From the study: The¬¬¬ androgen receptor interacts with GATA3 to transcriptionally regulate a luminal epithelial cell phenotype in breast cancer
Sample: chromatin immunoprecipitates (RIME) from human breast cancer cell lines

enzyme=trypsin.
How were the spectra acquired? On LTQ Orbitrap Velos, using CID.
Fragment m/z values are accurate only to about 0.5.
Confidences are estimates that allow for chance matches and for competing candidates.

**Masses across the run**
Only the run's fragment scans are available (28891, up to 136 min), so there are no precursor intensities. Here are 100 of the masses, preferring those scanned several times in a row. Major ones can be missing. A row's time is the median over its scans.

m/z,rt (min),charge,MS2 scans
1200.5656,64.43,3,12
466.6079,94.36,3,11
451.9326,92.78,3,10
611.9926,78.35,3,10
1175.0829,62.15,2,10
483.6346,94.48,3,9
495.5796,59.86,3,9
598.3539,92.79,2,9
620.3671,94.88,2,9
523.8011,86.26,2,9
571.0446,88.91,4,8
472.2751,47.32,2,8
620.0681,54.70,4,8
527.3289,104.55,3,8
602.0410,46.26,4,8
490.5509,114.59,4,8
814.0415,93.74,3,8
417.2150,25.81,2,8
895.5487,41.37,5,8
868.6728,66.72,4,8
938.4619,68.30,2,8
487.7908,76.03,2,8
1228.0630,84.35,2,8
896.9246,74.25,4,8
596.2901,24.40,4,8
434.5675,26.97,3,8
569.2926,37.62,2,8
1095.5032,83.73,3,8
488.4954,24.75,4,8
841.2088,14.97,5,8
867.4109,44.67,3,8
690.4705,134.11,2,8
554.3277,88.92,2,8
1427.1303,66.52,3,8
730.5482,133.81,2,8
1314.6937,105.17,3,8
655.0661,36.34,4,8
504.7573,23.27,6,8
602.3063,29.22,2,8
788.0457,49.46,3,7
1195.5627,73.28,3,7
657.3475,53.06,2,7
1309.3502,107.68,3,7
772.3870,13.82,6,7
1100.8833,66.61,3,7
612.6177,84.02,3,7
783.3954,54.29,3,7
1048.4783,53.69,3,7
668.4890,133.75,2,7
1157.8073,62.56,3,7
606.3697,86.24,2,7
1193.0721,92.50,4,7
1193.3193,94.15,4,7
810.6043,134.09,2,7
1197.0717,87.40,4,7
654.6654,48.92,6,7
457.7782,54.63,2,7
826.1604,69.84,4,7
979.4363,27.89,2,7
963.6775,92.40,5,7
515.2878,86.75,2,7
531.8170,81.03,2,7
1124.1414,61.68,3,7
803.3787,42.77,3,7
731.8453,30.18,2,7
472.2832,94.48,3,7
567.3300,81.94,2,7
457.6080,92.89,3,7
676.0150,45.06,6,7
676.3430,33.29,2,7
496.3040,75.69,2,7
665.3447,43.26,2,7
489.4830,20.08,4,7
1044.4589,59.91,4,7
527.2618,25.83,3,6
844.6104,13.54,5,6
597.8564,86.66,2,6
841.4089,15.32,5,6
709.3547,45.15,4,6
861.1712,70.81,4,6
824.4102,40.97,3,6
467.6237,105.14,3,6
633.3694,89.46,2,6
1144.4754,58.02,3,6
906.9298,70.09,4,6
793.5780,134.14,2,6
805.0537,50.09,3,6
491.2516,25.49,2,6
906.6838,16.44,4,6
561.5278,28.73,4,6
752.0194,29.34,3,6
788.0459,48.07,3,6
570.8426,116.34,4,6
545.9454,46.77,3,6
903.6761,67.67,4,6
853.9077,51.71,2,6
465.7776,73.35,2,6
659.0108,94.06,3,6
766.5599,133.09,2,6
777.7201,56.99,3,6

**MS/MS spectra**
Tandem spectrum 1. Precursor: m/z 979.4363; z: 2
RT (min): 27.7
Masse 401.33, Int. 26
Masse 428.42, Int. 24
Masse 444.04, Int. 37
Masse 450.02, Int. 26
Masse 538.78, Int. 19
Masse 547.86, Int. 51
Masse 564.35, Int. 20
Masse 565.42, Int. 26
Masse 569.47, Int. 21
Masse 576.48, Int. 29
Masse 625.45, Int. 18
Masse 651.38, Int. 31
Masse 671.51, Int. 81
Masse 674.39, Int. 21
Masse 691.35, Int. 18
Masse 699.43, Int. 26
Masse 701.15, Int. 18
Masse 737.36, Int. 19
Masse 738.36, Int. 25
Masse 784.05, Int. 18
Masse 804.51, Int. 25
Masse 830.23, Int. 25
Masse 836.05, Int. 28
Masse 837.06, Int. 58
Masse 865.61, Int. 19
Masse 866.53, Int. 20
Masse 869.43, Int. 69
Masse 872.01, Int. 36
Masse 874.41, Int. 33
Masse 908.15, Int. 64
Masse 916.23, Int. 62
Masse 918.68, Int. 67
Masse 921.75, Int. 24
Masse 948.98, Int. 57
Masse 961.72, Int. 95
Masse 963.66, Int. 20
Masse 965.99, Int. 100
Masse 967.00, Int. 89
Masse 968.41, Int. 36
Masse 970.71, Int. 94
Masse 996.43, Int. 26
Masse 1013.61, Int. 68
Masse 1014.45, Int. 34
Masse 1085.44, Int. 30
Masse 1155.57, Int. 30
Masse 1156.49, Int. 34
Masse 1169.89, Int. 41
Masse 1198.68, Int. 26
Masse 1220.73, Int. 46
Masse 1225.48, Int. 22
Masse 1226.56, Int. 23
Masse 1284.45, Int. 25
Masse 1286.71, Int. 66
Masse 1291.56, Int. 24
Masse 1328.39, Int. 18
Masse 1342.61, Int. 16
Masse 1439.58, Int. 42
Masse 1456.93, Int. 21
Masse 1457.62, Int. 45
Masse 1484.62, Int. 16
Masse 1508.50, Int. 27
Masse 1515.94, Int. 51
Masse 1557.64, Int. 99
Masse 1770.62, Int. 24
Interpreted peaks:
y5+: 564.35
y6+ +S: 651.38
y7+ +S: 738.36
y8+ +Q: 866.53
y9+ +M(ox): 1013.61
y11+ +AA: 1155.57
y12+ +E: 1284.45
y13++ +G: 671.51
y14+ +N(deam): 1456.93
y15+ +T: 1557.64
y16++ +L: 836.05
b4+: 401.33
b7+ +TN(deam)G: 674.39
b9+ +EA: 874.41
b12+ +AM(ox)Q: 1220.73
y11-H2O++: 569.47
prec-H2O++: 970.71
y9+ M+1: 1014.45
Candidates:
1) STVLTN(deam)GEAAM(ox)QSSNSESK (moderate, 70%)
From: ATP-dependent RNA helicase DDX18 (DDX18, Q9NVP1), if the peptide is right

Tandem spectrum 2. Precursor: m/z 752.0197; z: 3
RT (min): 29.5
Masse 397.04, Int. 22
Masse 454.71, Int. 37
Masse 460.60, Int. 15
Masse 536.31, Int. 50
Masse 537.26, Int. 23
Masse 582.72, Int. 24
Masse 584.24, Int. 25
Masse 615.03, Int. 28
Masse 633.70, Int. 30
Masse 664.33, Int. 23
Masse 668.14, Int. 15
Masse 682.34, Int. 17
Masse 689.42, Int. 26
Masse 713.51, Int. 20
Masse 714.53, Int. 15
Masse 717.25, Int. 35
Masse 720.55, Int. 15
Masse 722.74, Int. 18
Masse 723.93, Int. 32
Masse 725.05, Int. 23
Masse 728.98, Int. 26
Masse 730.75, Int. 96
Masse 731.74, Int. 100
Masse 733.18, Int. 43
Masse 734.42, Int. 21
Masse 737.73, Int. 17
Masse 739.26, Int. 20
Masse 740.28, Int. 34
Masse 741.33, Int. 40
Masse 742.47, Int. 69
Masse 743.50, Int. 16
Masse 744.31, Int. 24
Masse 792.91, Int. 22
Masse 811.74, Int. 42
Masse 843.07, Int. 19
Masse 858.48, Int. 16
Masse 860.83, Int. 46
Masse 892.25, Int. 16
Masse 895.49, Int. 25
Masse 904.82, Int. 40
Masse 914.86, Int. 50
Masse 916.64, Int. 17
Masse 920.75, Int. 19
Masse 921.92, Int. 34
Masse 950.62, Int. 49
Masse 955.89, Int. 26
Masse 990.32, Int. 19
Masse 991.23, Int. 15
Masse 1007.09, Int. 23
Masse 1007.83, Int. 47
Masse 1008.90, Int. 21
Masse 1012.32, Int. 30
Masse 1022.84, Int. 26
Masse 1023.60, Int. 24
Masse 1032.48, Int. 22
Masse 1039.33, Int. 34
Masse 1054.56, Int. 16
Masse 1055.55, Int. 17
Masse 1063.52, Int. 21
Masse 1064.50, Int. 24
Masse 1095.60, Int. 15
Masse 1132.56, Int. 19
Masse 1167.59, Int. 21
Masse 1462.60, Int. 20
Interpreted peaks:
y4+: 536.31
y5+ +Q: 664.33
y10++: 582.72
y11++ +T: 633.70
y17++: 1007.09
y18++ +L: 1063.52
b13+: 1462.60
b13++: 731.74
b17++: 990.32
b6-NH3+: 744.31
b7-NH3+: 858.48
b18++ or y18-H2O++: 1054.56
y4+ M+1: 537.26
Candidates:
1) KLGEM(ox)WNNTAADDKQPYEK (high, 85%)
2) LGEM(ox)WNNTAADDKQPYEKK (very low, 10%)
From: High mobility group protein B1 (HMGB1, P09429)

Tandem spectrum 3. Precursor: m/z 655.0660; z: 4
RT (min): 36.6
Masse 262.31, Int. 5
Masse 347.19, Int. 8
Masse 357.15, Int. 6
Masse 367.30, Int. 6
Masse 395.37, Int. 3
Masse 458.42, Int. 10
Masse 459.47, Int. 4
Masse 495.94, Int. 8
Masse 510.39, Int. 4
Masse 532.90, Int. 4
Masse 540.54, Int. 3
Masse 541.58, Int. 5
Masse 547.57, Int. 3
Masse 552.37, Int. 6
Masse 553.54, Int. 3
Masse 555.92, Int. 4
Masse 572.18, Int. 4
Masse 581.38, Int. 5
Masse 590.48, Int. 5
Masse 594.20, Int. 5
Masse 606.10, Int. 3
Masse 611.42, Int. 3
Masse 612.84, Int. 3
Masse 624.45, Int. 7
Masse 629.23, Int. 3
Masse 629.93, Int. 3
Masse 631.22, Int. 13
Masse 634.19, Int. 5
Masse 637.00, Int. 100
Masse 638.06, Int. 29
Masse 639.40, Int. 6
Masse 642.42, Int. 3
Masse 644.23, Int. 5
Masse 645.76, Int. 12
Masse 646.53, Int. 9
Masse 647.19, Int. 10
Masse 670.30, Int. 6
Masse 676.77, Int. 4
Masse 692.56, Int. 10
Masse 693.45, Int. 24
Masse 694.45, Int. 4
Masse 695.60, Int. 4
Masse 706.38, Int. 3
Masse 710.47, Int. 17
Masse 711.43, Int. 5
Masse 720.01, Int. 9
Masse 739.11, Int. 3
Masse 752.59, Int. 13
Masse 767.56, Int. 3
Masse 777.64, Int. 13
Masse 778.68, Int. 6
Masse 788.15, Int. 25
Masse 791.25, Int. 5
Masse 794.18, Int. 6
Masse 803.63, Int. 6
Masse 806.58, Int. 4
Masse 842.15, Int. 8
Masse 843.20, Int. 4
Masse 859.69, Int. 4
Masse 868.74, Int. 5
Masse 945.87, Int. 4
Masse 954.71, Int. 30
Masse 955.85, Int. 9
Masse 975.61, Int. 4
Interpreted peaks:
y6+: 693.45
y7+ +I: 806.58
y9++ +PS: 495.94
y13++: 720.01
y14++ +N(deam): 777.64
y17++ +PQE: 954.71
y17+++: 637.00
b5+: 611.42
b6+ +V: 710.47
b12++: 692.56
y6+ M+1: 694.45
b6+ M+1: 711.43
Candidates:
1) QKPQEVPQEN(deam)GM(ox)EDPSISFSKPK (high, 85%)
From: Nucleolar protein 56 (NOP56, O00567)

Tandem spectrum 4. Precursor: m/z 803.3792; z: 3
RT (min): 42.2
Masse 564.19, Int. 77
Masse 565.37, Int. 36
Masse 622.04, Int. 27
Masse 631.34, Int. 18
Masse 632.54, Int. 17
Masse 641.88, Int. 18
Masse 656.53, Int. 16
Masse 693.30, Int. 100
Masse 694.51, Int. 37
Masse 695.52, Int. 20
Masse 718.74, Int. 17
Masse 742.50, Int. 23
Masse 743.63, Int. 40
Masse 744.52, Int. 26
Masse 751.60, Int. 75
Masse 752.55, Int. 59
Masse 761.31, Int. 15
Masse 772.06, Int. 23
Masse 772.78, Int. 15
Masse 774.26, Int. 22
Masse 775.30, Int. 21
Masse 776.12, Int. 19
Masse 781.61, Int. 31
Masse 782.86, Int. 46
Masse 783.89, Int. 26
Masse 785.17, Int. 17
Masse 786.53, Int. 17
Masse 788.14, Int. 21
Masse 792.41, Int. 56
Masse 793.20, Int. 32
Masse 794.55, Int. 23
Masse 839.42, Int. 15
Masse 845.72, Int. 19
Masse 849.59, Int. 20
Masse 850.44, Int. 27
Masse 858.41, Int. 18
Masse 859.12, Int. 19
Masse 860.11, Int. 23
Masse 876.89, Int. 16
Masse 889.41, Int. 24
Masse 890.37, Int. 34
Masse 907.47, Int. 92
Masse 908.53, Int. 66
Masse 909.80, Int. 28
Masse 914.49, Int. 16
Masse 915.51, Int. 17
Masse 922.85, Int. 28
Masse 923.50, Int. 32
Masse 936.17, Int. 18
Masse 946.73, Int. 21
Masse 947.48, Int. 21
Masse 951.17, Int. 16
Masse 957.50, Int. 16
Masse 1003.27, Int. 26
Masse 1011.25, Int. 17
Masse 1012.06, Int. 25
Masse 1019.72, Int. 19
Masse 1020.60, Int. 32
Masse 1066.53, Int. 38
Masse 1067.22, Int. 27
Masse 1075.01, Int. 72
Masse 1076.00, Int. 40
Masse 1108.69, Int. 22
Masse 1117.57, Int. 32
Interpreted peaks:
y4+: 564.19
y5+ +E: 693.30
y7+ +TL: 907.47
y8+ +L: 1020.60
y15++: 946.73
y16++ +E: 1011.25
y17++ +Q: 1075.01
b12++: 751.60
b14++ +TL: 858.41
b15++ +E: 922.85
b18++ +PYE: 1117.57
y4+ M+1: 565.37
y7+ M+1: 908.53
Candidates:
1) MQQENM(ox)KPQEQLTLEPYER (very high, 98%)
From: rRNA 2'-O-methyltransferase fibrillarin (FBL, P22087)

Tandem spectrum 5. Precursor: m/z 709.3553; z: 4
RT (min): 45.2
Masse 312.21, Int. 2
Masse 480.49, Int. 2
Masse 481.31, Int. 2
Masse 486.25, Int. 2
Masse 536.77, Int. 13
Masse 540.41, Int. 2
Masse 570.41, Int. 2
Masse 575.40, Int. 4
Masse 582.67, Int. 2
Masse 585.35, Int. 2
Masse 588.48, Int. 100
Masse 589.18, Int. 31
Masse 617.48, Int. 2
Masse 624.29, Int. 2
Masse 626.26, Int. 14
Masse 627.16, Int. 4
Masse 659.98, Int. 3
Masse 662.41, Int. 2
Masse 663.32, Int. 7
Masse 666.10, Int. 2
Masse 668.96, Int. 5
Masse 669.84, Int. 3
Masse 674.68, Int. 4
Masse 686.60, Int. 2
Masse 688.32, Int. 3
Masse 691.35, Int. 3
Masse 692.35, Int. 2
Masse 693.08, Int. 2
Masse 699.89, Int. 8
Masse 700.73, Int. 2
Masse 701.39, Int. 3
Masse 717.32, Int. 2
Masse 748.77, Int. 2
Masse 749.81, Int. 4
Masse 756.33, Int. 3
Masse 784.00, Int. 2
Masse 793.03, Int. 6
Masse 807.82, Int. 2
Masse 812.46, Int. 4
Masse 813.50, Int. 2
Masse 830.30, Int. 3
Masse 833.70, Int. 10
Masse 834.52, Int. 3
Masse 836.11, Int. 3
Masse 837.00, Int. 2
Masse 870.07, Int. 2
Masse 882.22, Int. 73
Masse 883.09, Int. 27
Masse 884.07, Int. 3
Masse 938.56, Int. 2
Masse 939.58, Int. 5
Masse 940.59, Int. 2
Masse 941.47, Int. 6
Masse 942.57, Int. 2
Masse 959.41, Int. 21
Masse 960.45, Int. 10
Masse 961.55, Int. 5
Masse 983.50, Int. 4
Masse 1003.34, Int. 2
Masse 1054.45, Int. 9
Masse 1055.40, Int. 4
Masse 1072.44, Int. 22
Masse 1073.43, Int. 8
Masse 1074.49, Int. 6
Interpreted peaks:
y5+: 570.41
y16++: 833.70
y17++ +P: 882.22
y18++ +I: 938.56
y18+++: 626.26
b6+: 717.32
b7+ +L: 830.30
b8+ +E: 959.41
b9+ +I: 1072.44
b9++: 536.77
b8-H2O+: 941.47
b9-H2O+: 1054.45
y17+++ or b5+: 588.48
b8-H2O+ M+1: 942.57
b8+ M+1: 960.45
b9-H2O+ M+1: 1055.40
b9+ M+1: 1073.43
Candidates:
1) EAEEEELEIPPQYQAGGSGIHRPVAK (high, 90%)
From: RRP12-like protein (RRP12, Q5JTH9)

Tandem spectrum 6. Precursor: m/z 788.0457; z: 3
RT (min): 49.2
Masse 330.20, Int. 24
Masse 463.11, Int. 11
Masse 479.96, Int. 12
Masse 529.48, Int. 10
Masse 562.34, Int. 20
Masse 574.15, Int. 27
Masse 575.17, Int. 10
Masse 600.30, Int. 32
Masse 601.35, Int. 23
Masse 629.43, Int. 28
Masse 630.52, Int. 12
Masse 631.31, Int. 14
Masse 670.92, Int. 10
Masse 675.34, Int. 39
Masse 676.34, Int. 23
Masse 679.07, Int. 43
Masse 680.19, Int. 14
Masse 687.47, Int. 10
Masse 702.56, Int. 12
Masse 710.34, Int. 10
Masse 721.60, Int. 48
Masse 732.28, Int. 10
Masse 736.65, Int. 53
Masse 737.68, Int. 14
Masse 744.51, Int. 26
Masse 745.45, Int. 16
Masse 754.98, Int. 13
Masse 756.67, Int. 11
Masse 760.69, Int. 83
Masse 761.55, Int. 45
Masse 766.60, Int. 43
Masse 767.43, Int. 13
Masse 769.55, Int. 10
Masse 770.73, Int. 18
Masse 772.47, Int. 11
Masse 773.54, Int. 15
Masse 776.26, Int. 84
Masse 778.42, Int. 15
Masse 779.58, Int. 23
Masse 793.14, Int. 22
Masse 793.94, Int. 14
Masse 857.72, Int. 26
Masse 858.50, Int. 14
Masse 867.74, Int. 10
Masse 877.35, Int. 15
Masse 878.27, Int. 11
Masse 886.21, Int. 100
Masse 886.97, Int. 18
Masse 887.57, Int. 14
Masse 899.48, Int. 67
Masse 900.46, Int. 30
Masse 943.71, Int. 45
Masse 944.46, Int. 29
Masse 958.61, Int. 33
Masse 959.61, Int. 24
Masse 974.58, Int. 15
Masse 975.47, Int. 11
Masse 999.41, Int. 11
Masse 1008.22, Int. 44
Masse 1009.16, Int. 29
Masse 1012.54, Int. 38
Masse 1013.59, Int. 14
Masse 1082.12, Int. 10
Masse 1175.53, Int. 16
Interpreted peaks:
y5+: 629.43
y6+ +D: 744.51
y8+ +TL: 958.61
y8++: 479.96
y12++: 679.07
y13++ +D: 736.65
y14++ +I: 793.14
y16++ +GE: 886.21
y17++ +D: 943.71
y18++ +E: 1008.22
y19+++ +M(ox): 721.60
b7+: 778.42
b16++: 867.74
b3-H2O+: 330.20
b6-H2O+: 631.31
y15++ or y7+: 857.72
y5+ M+1: 630.52
y6+ M+1: 745.45
y8+ M+1: 959.61
Candidates:
1) EAM(ox)EDGEIDGNKVTLDWAKPK (very high, 99%)
From: Nucleolin (NCL, P19338)

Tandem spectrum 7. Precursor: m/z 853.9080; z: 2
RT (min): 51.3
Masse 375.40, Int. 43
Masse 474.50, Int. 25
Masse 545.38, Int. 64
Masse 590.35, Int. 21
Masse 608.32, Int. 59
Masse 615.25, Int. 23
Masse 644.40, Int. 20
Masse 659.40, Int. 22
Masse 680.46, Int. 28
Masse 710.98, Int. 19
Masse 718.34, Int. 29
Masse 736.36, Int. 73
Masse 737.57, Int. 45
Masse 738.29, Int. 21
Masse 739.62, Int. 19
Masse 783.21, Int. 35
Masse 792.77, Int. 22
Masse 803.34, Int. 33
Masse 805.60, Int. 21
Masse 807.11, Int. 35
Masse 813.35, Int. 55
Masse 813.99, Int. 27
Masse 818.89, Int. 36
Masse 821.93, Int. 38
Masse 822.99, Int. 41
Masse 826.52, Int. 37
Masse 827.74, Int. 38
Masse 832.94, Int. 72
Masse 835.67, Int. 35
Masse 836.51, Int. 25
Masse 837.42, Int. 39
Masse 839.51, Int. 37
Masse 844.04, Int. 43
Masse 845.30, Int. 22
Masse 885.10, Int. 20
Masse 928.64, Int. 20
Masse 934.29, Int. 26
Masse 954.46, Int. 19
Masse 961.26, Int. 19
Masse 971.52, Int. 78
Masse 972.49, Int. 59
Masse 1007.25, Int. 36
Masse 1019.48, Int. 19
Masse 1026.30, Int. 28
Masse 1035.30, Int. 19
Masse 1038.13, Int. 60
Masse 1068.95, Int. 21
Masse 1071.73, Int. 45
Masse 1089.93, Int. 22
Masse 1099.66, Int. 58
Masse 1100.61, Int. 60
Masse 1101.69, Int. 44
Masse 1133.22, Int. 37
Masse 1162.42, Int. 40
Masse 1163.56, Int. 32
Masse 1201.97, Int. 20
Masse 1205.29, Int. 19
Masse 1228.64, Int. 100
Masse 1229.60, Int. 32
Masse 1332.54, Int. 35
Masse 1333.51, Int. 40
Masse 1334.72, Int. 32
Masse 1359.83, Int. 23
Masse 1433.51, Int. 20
Interpreted peaks:
y3+ +TVR: 375.40
y4+ +V: 474.50
y5+ +A: 545.38
y6+ +V: 644.40
y9+ +DPD: 971.52
y10+ +Q: 1099.66
y11+ +E: 1228.64
y12+ +M: 1359.83
y12++: 680.46
b5+: 608.32
b6+ +Q: 736.36
b10+: 1162.42
b12+ +AV: 1332.54
y9-NH3+: 954.46
b5-H2O+: 590.35
b6-H2O+: 718.34
y9+ M+1: 972.49
b10+ M+1: 1163.56
y11+ M+1: 1229.60
Candidates:
1) SM(ox)LMEQDPDVAVTVR (high, 90%)
2) SMLM(ox)EQDPDVAVTVR (very low, 5%)
From: Nucleolar complex protein 3 homolog (NOC3L, Q8WTT2)

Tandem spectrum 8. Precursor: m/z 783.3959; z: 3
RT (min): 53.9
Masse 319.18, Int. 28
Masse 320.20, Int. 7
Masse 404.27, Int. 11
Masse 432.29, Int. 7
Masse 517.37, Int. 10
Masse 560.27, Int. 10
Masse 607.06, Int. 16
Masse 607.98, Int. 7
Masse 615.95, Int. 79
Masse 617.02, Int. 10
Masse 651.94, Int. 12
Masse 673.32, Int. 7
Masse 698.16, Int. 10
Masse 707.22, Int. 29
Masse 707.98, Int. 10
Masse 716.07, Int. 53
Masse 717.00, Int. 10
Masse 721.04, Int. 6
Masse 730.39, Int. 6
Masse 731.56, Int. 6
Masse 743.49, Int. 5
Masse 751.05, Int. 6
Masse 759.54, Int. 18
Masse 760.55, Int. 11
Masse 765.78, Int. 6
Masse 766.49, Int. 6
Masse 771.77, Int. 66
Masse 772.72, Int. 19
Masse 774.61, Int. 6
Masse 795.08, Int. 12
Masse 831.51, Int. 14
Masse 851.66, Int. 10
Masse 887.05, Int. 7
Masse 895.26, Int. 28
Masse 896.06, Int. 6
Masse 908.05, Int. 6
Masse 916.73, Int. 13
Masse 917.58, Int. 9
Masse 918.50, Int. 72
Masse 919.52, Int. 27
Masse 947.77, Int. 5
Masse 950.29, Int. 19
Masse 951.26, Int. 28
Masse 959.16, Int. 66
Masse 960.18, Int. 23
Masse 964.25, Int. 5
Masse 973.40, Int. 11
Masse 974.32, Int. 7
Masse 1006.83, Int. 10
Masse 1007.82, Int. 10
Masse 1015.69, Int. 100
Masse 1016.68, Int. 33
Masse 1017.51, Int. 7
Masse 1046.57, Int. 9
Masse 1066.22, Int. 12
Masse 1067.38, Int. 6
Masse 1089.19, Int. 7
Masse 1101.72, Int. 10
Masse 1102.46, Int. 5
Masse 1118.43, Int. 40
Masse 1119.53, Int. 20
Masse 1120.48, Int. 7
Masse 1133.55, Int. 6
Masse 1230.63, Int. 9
Interpreted peaks:
y4+: 404.27
y5+ +L: 517.37
y7+ +NV: 730.39
y8+ +T: 831.51
y9+ +S: 918.50
y10+ +Q: 1046.57
y11+ +S: 1133.55
y12+ +P: 1230.63
y12++: 615.95
y13++ +D: 673.32
y15++ +KD: 795.08
y16++ +L: 851.66
y17++ +S: 895.26
y18++ +Q: 959.16
y19++ +I: 1015.69
y20++ +F: 1089.19
b3+ +NGF: 319.18
b4+ +I: 432.29
b5+ +Q: 560.27
b10+: 1118.43
b12++ +PS: 651.94
b13++ +Q: 716.07
b14++ +S: 759.54
b17++ +TNV: 916.73
b18++ +L: 973.40
b20++ +GE: 1066.22
b21++ +A: 1101.72
y9+ M+1: 919.52
b10+ M+1: 1119.53
Candidates:
1) NGFIQSLKDDPSQSTNVLGEAK (very high, 99%)
From: Immunoglobulin G-binding protein A (spa, P38507, Staphylococcus aureus), a common contaminant

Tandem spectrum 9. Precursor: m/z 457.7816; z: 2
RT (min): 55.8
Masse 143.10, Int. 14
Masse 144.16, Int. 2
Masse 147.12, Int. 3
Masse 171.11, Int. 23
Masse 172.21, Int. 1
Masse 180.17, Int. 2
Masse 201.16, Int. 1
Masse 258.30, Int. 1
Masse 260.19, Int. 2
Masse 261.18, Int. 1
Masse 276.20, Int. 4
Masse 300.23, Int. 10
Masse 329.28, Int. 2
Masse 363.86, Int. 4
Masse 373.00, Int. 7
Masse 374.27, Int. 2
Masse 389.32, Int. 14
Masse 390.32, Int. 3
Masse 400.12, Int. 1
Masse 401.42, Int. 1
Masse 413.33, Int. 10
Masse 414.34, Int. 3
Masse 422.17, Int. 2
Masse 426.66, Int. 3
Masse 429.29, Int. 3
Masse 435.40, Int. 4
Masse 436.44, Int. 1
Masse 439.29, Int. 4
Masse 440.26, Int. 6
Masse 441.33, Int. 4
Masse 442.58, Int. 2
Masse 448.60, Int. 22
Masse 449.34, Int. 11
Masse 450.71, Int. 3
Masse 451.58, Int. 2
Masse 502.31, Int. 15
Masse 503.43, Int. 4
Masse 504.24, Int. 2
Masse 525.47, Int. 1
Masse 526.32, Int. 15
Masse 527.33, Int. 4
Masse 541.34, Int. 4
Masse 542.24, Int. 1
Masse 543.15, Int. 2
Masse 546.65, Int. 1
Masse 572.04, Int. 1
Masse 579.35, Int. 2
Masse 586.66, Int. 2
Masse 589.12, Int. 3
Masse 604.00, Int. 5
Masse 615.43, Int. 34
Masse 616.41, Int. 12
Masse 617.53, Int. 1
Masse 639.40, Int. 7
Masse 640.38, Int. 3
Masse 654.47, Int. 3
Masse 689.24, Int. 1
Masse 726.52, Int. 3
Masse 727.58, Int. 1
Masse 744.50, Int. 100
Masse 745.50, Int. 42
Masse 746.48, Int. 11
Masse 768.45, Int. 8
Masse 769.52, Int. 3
Interpreted peaks:
y1+ +K: 147.12
y2+ +E: 276.20
y3+ +L: 389.32
y4+ +L: 502.31
y5+ +I: 615.43
y6+ +E: 744.50
y7++ +I: 429.29
b2+ +GI: 171.11
b3+ +E: 300.23
b4+ +I: 413.33
b5+ +L: 526.32
b6+ +L: 639.40
b7+ +E: 768.45
y6-H2O+: 726.52
a2+: 143.10
prec-H2O++: 448.60
y3+ M+1: 390.32
b4+ M+1: 414.34
y4+ M+1: 503.43
b5+ M+1: 527.33
y5+ M+1: 616.41
b6+ M+1: 640.38
y6-H2O+ M+1: 727.58
y6+ M+1: 745.50
b7+ M+1: 769.52
Candidates:
1) GIEILLEK (very high, 99%)
From: Pumilio homolog 3 (PUM3, Q15397)

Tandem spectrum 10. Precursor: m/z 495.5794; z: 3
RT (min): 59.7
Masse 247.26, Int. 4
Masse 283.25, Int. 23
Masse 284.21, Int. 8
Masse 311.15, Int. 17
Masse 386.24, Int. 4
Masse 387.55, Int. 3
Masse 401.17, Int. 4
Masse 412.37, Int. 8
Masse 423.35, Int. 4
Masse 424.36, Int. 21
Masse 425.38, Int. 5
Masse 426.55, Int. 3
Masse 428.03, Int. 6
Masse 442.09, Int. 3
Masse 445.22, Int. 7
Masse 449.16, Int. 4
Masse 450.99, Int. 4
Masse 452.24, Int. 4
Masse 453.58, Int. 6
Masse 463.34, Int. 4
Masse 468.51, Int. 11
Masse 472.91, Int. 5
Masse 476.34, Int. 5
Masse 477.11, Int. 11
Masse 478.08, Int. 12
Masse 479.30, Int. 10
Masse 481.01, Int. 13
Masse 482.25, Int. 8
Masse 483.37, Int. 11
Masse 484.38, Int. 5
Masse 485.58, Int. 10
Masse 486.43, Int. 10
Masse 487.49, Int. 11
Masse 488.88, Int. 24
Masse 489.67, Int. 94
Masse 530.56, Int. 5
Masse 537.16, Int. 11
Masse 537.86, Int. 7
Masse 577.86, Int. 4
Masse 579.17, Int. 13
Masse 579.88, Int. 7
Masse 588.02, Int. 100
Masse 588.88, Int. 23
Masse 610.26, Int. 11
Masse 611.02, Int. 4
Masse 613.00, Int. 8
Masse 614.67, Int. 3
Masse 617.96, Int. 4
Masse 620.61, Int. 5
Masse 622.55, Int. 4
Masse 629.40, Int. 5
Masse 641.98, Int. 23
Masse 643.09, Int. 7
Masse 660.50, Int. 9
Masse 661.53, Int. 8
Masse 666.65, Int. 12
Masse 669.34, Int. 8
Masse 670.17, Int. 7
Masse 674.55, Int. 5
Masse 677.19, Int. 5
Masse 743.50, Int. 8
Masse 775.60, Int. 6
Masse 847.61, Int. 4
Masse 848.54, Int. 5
Interpreted peaks:
y7++: 424.36
y8++ +I: 481.01
y9++ +L: 537.16
y10++ +T: 588.02
y11++ +Y: 669.34
b2+ +FY: 311.15
b3+ +T: 412.37
y7+++ or a2+: 283.25
prec-H2O+++: 489.67
Candidates:
1) FYTLIPHDFGM(ox)K (high, 90%)
From: Poly [ADP-ribose] polymerase 1 (PARP1, P09874)

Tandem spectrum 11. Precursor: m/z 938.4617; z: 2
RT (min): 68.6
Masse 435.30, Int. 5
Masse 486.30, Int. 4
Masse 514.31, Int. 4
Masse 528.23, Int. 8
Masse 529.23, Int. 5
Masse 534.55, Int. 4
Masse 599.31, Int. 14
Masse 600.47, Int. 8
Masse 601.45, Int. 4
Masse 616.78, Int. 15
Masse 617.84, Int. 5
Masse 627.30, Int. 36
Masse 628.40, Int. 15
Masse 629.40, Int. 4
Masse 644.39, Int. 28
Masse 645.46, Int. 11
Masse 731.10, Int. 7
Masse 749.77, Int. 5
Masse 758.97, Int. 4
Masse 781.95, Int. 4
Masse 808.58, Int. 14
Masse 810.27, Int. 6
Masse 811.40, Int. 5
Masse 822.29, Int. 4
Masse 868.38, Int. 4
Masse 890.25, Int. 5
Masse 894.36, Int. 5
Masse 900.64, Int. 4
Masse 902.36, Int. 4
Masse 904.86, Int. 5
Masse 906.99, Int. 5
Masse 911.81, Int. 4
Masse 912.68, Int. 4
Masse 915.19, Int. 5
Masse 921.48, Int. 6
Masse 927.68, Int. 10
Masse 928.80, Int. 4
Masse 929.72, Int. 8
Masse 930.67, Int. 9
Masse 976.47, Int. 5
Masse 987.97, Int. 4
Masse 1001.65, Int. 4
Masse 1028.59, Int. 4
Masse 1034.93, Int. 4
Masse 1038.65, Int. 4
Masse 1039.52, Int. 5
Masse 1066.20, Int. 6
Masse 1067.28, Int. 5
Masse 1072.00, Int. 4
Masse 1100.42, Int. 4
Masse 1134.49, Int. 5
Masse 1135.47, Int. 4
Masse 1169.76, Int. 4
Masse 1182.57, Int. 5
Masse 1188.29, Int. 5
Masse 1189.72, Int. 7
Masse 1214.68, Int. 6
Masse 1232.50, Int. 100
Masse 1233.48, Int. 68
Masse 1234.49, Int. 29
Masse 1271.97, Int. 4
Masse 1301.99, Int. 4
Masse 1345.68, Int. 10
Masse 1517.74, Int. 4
Interpreted peaks:
y6+: 810.27
y10+: 1232.50
y10++: 616.78
y11+ +L: 1345.68
y14++ +VGN: 808.58
b6+: 644.39
b5-NH3+: 514.31
b6-NH3+: 627.30
b6-NH3+ M+1: 628.40
b6+ M+1: 645.46
y10+ M+1: 1233.48
Candidates:
1) LFVGNLPPDITEEEM(ox)R (high, 90%)
From: Non-POU domain-containing octamer-binding protein (NONO, Q15233)

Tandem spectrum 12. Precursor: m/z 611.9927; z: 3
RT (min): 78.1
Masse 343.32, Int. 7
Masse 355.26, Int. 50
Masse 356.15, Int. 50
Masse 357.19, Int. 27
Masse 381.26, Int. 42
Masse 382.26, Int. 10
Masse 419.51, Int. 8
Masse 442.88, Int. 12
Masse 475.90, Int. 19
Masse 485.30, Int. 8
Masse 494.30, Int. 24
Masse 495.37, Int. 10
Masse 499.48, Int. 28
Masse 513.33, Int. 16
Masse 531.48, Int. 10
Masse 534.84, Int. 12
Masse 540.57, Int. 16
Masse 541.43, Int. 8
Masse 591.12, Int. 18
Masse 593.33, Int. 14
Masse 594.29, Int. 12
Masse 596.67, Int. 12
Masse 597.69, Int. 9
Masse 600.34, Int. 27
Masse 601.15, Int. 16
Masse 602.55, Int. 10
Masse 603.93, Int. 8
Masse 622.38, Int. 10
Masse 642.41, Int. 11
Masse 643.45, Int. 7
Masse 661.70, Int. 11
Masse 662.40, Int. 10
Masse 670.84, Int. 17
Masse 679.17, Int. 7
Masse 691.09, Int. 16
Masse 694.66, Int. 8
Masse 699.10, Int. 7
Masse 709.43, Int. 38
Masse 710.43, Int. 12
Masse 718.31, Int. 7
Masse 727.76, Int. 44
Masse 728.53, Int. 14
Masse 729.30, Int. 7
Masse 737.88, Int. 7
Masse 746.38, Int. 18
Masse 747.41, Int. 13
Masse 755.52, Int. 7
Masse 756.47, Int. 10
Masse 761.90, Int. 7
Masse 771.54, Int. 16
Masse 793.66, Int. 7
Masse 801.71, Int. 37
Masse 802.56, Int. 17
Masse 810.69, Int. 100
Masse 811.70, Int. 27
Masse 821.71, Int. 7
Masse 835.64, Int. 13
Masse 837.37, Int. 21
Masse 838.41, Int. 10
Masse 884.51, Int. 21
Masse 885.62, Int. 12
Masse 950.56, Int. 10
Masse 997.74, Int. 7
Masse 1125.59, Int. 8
Interpreted peaks:
y3+ +SM(ox)K: 381.26
y4+ +L: 494.30
y5+ +Q: 622.38
y6+ +S: 709.43
y6++: 355.26
y7+ +Q: 837.37
y8+ +L: 950.56
y8++: 475.90
y9++ +E: 540.57
y13++: 746.38
y14++ +Q: 810.69
b3+ +TLQ: 343.32
b5+ +GL: 513.33
b6+ +E: 642.41
b7+ +I: 755.52
b8+ +E: 884.51
b8++: 442.88
b9+ +L: 997.74
b9++: 499.48
b10+ +Q: 1125.59
b12++ +SQ: 670.84
b13++ +L: 727.76
y9-H2O++: 531.48
b14-H2O++: 761.90
b15-H2O++: 835.64
a5+: 485.30
y6+ M+1: 710.43
y7+ M+1: 838.41
b8+ M+1: 885.62
Candidates:
1) TLQGLEIELQSQLSM(ox)K (moderate, 65%)
2) TIQGLEIELQSQLSM(ox)K (very low, 30%)
From: Keratin, type I cytoskeletal 19 (KRT19, P08727) (or a close relative)

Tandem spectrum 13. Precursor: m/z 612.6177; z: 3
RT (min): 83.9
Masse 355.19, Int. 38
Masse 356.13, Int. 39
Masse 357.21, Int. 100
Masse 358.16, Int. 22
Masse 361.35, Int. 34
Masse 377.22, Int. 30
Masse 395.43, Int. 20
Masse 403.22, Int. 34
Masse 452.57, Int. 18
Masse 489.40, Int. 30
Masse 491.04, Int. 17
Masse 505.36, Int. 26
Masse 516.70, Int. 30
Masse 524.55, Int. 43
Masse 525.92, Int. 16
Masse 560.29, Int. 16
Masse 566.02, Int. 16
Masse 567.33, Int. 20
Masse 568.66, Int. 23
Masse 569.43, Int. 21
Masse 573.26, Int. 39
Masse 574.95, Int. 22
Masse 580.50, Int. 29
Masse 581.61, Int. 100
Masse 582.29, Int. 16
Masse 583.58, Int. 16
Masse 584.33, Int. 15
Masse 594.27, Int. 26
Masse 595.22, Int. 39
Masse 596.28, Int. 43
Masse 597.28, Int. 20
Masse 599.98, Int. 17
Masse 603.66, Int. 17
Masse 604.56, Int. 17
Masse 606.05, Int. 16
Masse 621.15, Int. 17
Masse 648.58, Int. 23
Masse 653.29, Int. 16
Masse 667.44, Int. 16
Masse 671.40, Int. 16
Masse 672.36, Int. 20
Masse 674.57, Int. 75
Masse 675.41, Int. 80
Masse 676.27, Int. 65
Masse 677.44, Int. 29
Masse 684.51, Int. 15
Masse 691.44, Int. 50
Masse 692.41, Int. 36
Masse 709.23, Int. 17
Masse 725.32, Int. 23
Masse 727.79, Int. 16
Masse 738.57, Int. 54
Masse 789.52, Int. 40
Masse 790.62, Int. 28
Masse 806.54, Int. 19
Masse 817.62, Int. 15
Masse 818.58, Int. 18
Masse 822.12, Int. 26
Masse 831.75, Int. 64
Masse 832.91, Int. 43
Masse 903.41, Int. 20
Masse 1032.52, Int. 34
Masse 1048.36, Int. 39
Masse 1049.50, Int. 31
Interpreted peaks:
y2+ +WR: 361.35
y3+ +Q: 489.40
y4+ +W: 675.41
y6++ +DL: 452.57
y7++ +Q: 516.70
y8++ +I: 573.26
b7++: 403.22
b10++ +QDL: 581.61
b11++ +W: 674.57
b12++ +Q: 738.57
b13++ +W: 831.75
Candidates:
1) M(ox)TDQEAIQDLWQWR (very high, 98%)
From: Nucleophosmin (NPM1, P06748)

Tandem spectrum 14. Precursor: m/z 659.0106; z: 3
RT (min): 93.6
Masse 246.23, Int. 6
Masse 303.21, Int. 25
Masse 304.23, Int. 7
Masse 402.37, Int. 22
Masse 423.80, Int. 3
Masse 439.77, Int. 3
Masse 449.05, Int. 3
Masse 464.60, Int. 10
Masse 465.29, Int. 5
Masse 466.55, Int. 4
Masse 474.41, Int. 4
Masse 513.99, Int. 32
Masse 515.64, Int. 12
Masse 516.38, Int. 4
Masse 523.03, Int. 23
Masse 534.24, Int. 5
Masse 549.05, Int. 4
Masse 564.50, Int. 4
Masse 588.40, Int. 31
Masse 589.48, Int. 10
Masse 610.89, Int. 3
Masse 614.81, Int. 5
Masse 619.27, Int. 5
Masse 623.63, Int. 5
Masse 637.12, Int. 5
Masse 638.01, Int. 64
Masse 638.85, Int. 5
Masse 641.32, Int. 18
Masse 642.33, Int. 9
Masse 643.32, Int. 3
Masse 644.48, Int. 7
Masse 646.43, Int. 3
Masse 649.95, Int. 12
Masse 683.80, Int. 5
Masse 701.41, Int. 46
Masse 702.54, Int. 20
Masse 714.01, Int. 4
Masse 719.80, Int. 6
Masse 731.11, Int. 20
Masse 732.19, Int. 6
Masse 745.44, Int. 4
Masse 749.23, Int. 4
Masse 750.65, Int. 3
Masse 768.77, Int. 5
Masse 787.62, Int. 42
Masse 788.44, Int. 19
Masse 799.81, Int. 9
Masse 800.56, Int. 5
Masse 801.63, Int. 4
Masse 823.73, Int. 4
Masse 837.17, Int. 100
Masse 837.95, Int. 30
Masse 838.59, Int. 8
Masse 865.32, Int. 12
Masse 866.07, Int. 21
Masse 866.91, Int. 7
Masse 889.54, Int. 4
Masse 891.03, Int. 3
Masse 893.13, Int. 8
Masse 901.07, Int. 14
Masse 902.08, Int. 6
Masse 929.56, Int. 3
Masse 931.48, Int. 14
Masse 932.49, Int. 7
Interpreted peaks:
y2+ +AR: 246.23
y3+ +G: 303.21
y4+ +V: 402.37
y6+ +EL: 644.48
y7+ +G: 701.41
y9+ +MV: 931.48
y10++ +V: 515.64
b5+: 534.24
b7+ +PN: 745.44
b10++ +VTV: 523.03
b11++ +M: 588.40
b12++ +V: 638.01
b14++ +GE: 731.11
b15++ +L: 787.62
b16++ +V: 837.17
b17++ +G: 865.32
b18++ +A: 901.07
b10-H2O++: 513.99
y7+ M+1: 702.54
y9+ M+1: 932.49
Candidates:
1) M(ox)MAIAPNVTVMVGELVGAR (moderate, 70%)
2) MM(ox)AIAPNVTVMVGELVGAR (very low, 15%)
From: Nucleolar protein 58 (NOP58, Q9Y2X3)

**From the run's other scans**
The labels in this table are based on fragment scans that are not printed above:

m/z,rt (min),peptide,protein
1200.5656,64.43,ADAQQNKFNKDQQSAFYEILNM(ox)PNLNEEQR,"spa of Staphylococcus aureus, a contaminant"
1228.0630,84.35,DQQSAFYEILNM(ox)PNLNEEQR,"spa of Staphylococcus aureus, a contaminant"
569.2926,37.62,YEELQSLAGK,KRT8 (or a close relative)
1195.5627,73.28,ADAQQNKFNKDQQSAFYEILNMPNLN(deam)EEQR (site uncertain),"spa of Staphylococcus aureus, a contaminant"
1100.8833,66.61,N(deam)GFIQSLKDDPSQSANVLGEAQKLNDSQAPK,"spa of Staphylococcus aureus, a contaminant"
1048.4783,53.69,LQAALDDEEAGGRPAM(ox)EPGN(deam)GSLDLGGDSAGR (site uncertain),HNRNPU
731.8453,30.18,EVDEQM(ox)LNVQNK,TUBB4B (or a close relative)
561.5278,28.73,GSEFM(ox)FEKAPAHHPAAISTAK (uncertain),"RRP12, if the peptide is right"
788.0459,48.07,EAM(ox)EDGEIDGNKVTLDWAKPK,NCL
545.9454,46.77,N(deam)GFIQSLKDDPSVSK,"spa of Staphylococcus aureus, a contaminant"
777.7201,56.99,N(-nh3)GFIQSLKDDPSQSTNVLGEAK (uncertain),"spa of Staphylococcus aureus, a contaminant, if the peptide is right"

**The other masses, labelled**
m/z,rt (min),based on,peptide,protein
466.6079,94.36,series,"likely a PEG-type polymer or detergent, in a series with steps of C2H4O",-
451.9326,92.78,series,"likely a PEG-type polymer or detergent, in a series with steps of C2H4O",-
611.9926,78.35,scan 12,TLQGLEIELQSQLSM(ox)K (I or L uncertain),KRT19 (or a close relative)
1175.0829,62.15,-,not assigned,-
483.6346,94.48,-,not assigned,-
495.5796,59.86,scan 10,FYTLIPHDFGM(ox)K,PARP1
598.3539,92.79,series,"likely a PEG-type polymer or detergent, in a series with steps of C2H4O",-
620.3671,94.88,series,"likely a PEG-type polymer or detergent, in a series with steps of C2H4O",-
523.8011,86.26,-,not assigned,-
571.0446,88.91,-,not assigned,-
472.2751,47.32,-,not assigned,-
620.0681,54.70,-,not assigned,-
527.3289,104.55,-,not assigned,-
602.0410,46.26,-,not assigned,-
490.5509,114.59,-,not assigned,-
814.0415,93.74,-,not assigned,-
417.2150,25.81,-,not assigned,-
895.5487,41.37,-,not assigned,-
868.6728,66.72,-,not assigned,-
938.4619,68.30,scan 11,LFVGNLPPDITEEEM(ox)R,NONO
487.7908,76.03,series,"likely a PEG-type polymer or detergent, in a series with steps of C2H4O",-
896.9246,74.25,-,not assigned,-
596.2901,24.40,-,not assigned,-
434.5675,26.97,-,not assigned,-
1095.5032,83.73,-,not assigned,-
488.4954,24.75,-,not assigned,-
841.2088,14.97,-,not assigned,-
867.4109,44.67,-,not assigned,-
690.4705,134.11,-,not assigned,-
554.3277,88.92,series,"likely a PEG-type polymer or detergent, in a series with steps of C2H4O",-
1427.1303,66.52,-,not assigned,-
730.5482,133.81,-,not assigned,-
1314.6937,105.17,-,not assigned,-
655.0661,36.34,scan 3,QKPQEVPQEN(deam)GM(ox)EDPSISFSKPK,NOP56
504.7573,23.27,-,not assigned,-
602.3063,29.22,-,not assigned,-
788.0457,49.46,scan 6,EAM(ox)EDGEIDGNKVTLDWAKPK,NCL
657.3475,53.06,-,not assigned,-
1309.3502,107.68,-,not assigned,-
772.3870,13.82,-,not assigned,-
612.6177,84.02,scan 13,M(ox)TDQEAIQDLWQWR,NPM1
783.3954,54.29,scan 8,NGFIQSLKDDPSQSTNVLGEAK,"spa of Staphylococcus aureus, a contaminant"
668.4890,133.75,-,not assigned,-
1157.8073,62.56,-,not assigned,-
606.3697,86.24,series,"likely a PEG-type polymer or detergent, in a series with steps of C2H4O",-
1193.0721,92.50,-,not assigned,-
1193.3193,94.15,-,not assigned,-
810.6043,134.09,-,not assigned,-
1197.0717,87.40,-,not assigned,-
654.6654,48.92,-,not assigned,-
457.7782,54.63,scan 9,GIEILLEK,PUM3
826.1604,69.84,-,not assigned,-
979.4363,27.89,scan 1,STVLTN(deam)GEAAM(ox)QSSNSESK (uncertain),"DDX18, if the peptide is right"
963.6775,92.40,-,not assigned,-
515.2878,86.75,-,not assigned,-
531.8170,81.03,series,"likely a PEG-type polymer or detergent, in a series with steps of C2H4O",-
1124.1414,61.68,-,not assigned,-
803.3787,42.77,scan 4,MQQENM(ox)KPQEQLTLEPYER,FBL
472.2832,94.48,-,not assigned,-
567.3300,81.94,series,"likely a PEG-type polymer or detergent, in a series with steps of C2H4O",-
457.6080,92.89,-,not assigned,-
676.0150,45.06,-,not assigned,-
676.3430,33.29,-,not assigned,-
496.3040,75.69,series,"likely a PEG-type polymer or detergent, in a series with steps of C2H4O",-
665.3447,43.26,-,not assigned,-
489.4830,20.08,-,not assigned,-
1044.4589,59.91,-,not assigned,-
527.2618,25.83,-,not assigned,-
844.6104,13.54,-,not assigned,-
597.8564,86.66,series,"likely a PEG-type polymer or detergent, in a series with steps of C2H4O",-
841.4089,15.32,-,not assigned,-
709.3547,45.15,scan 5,EAEEEELEIPPQYQAGGSGIHRPVAK,RRP12
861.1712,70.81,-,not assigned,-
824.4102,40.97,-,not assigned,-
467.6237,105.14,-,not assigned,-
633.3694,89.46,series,"likely a PEG-type polymer or detergent, in a series with steps of C2H4O",-
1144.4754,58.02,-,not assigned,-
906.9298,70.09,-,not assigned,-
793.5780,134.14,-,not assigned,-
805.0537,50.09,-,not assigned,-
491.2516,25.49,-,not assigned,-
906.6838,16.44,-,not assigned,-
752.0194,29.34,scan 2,KLGEM(ox)WNNTAADDKQPYEK,HMGB1
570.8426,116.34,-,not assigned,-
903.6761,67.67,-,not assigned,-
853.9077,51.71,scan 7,SM(ox)LMEQDPDVAVTVR (site uncertain),NOC3L
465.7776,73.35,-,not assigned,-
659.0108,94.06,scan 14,M(ox)MAIAPNVTVMVGELVGAR (site uncertain),NOP58
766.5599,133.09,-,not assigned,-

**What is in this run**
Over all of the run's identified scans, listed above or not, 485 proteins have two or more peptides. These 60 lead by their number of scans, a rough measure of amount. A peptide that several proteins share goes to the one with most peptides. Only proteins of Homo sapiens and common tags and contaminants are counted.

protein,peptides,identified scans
"Immunoglobulin G-binding protein A (spa, P38507, Staphylococcus aureus), a common contaminant",64,558
"Nucleophosmin (NPM1, P06748)",22,185
"Keratin, type II cytoskeletal 8 (KRT8, P05787)",37,172
"Nucleolin (NCL, P19338)",36,165
"Nucleolar RNA helicase 2 (DDX21, Q9NR30)",49,151
"Keratin, type I cytoskeletal 19 (KRT19, P08727)",26,118
"Desmoplakin (DSP, P15924)",52,99
"Protein RRP5 homolog (PDCD11, Q14690)",42,90
"Nucleolar protein 56 (NOP56, O00567)",25,86
"Nucleolar protein 58 (NOP58, Q9Y2X3)",19,86
"Poly [ADP-ribose] polymerase 1 (PARP1, P09874)",35,83
"RRP12-like protein (RRP12, Q5JTH9)",29,83
"RNA cytidine acetyltransferase (NAT10, Q9H0A0)",31,79
"Heterogeneous nuclear ribonucleoproteins A2/B1 (HNRNPA2B1, P22626)",23,79
"Heterogeneous nuclear ribonucleoprotein L (HNRNPL, P14866)",14,77
"rRNA 2'-O-methyltransferase fibrillarin (FBL, P22087)",16,74
"Ribosomal L1 domain-containing protein 1 (RSL1D1, O76021)",21,71
"Keratin, type I cytoskeletal 18 (KRT18, P05783)",24,68
"GTP-binding protein 4 (GTPBP4, Q9BZE4)",28,67
"DNA-dependent protein kinase catalytic subunit (PRKDC, P78527)",36,66
"Non-POU domain-containing octamer-binding protein (NONO, Q15233)",15,65
"Myb-binding protein 1A (MYBBP1A, Q9BQG0)",30,64
"pre-rRNA 2'-O-ribose RNA methyltransferase FTSJ3 (FTSJ3, Q8IY81)",23,61
"ATP-dependent RNA helicase DDX54 (DDX54, Q8TDD1)",22,57
"ATP-dependent RNA helicase DDX18 (DDX18, Q9NVP1)",17,57
"ATP-dependent RNA helicase DDX24 (DDX24, Q9GZR7)",26,55
"ATP-dependent RNA helicase A (DHX9, Q08211)",24,54
"H/ACA ribonucleoprotein complex subunit DKC1 (DKC1, O60832)",20,54
"Heterogeneous nuclear ribonucleoprotein K (HNRNPK, P61978)",17,54
"Splicing factor, proline- and glutamine-rich (SFPQ, P23246)",16,52
"X-ray repair cross-complementing protein 5 (XRCC5, P13010)",23,51
"Heterogeneous nuclear ribonucleoprotein U (HNRNPU, Q00839)",18,51
"High mobility group protein B1 (HMGB1, P09429)",12,51
"CCAAT/enhancer-binding protein zeta (CEBPZ, Q03701)",26,50
"Prelamin-A/C (LMNA, P02545)",20,48
"Keratin, type II cytoskeletal 1 (KRT1, P04264), a common contaminant",20,48
"Probable ATP-dependent RNA helicase DDX27 (DDX27, Q96GQ7)",27,47
"Large ribosomal subunit protein uL4 (RPL4, P36578)",16,47
"Nucleolar and coiled-body phosphoprotein 1 (NOLC1, Q14978)",12,47
"Treacle protein (TCOF1, Q13428)",23,46
"HEAT repeat-containing protein 1 (HEATR1, Q9H583)",22,46
"Far upstream element-binding protein 2 (KHSRP, Q92945)",20,44
"Guanine nucleotide-binding protein-like 3 (GNL3, Q9BVP2)",20,44
"Exportin-1 (XPO1, O14980)",17,44
"Nucleolar complex protein 3 homolog (NOC3L, Q8WTT2)",20,43
"Probable ATP-dependent RNA helicase DDX17 (DDX17, Q92841)",19,41
"Heterogeneous nuclear ribonucleoprotein A3 (HNRNPA3, P51991)",14,41
"Albumin (ALB, P02769, Bos taurus), a common contaminant",12,40
"Heterogeneous nuclear ribonucleoprotein M (HNRNPM, P52272)",16,39
"Ribosome biogenesis regulatory protein homolog (RRS1, Q15050)",15,39
"X-ray repair cross-complementing protein 6 (XRCC6, P12956)",16,38
"Histone H1.2 (H1-2, P16403)",12,38
"WD repeat-containing protein 3 (WDR3, Q9UNX4)",19,37
"Ribosomal RNA processing protein 1 homolog B (RRP1B, Q14684)",19,36
"Probable ATP-dependent RNA helicase DDX10 (DDX10, Q13206)",18,36
"RNA-binding protein 34 (RBM34, P42696)",16,36
"Peptidyl-prolyl cis-trans isomerase A (PPIA, P62937)",8,36
"Nucleolar transcription factor 1 (UBTF, P17480)",18,35
"Heterogeneous nuclear ribonucleoprotein A1 (HNRNPA1, P09651)",16,35
"DNA topoisomerase 1 (TOP1, P11387)",16,34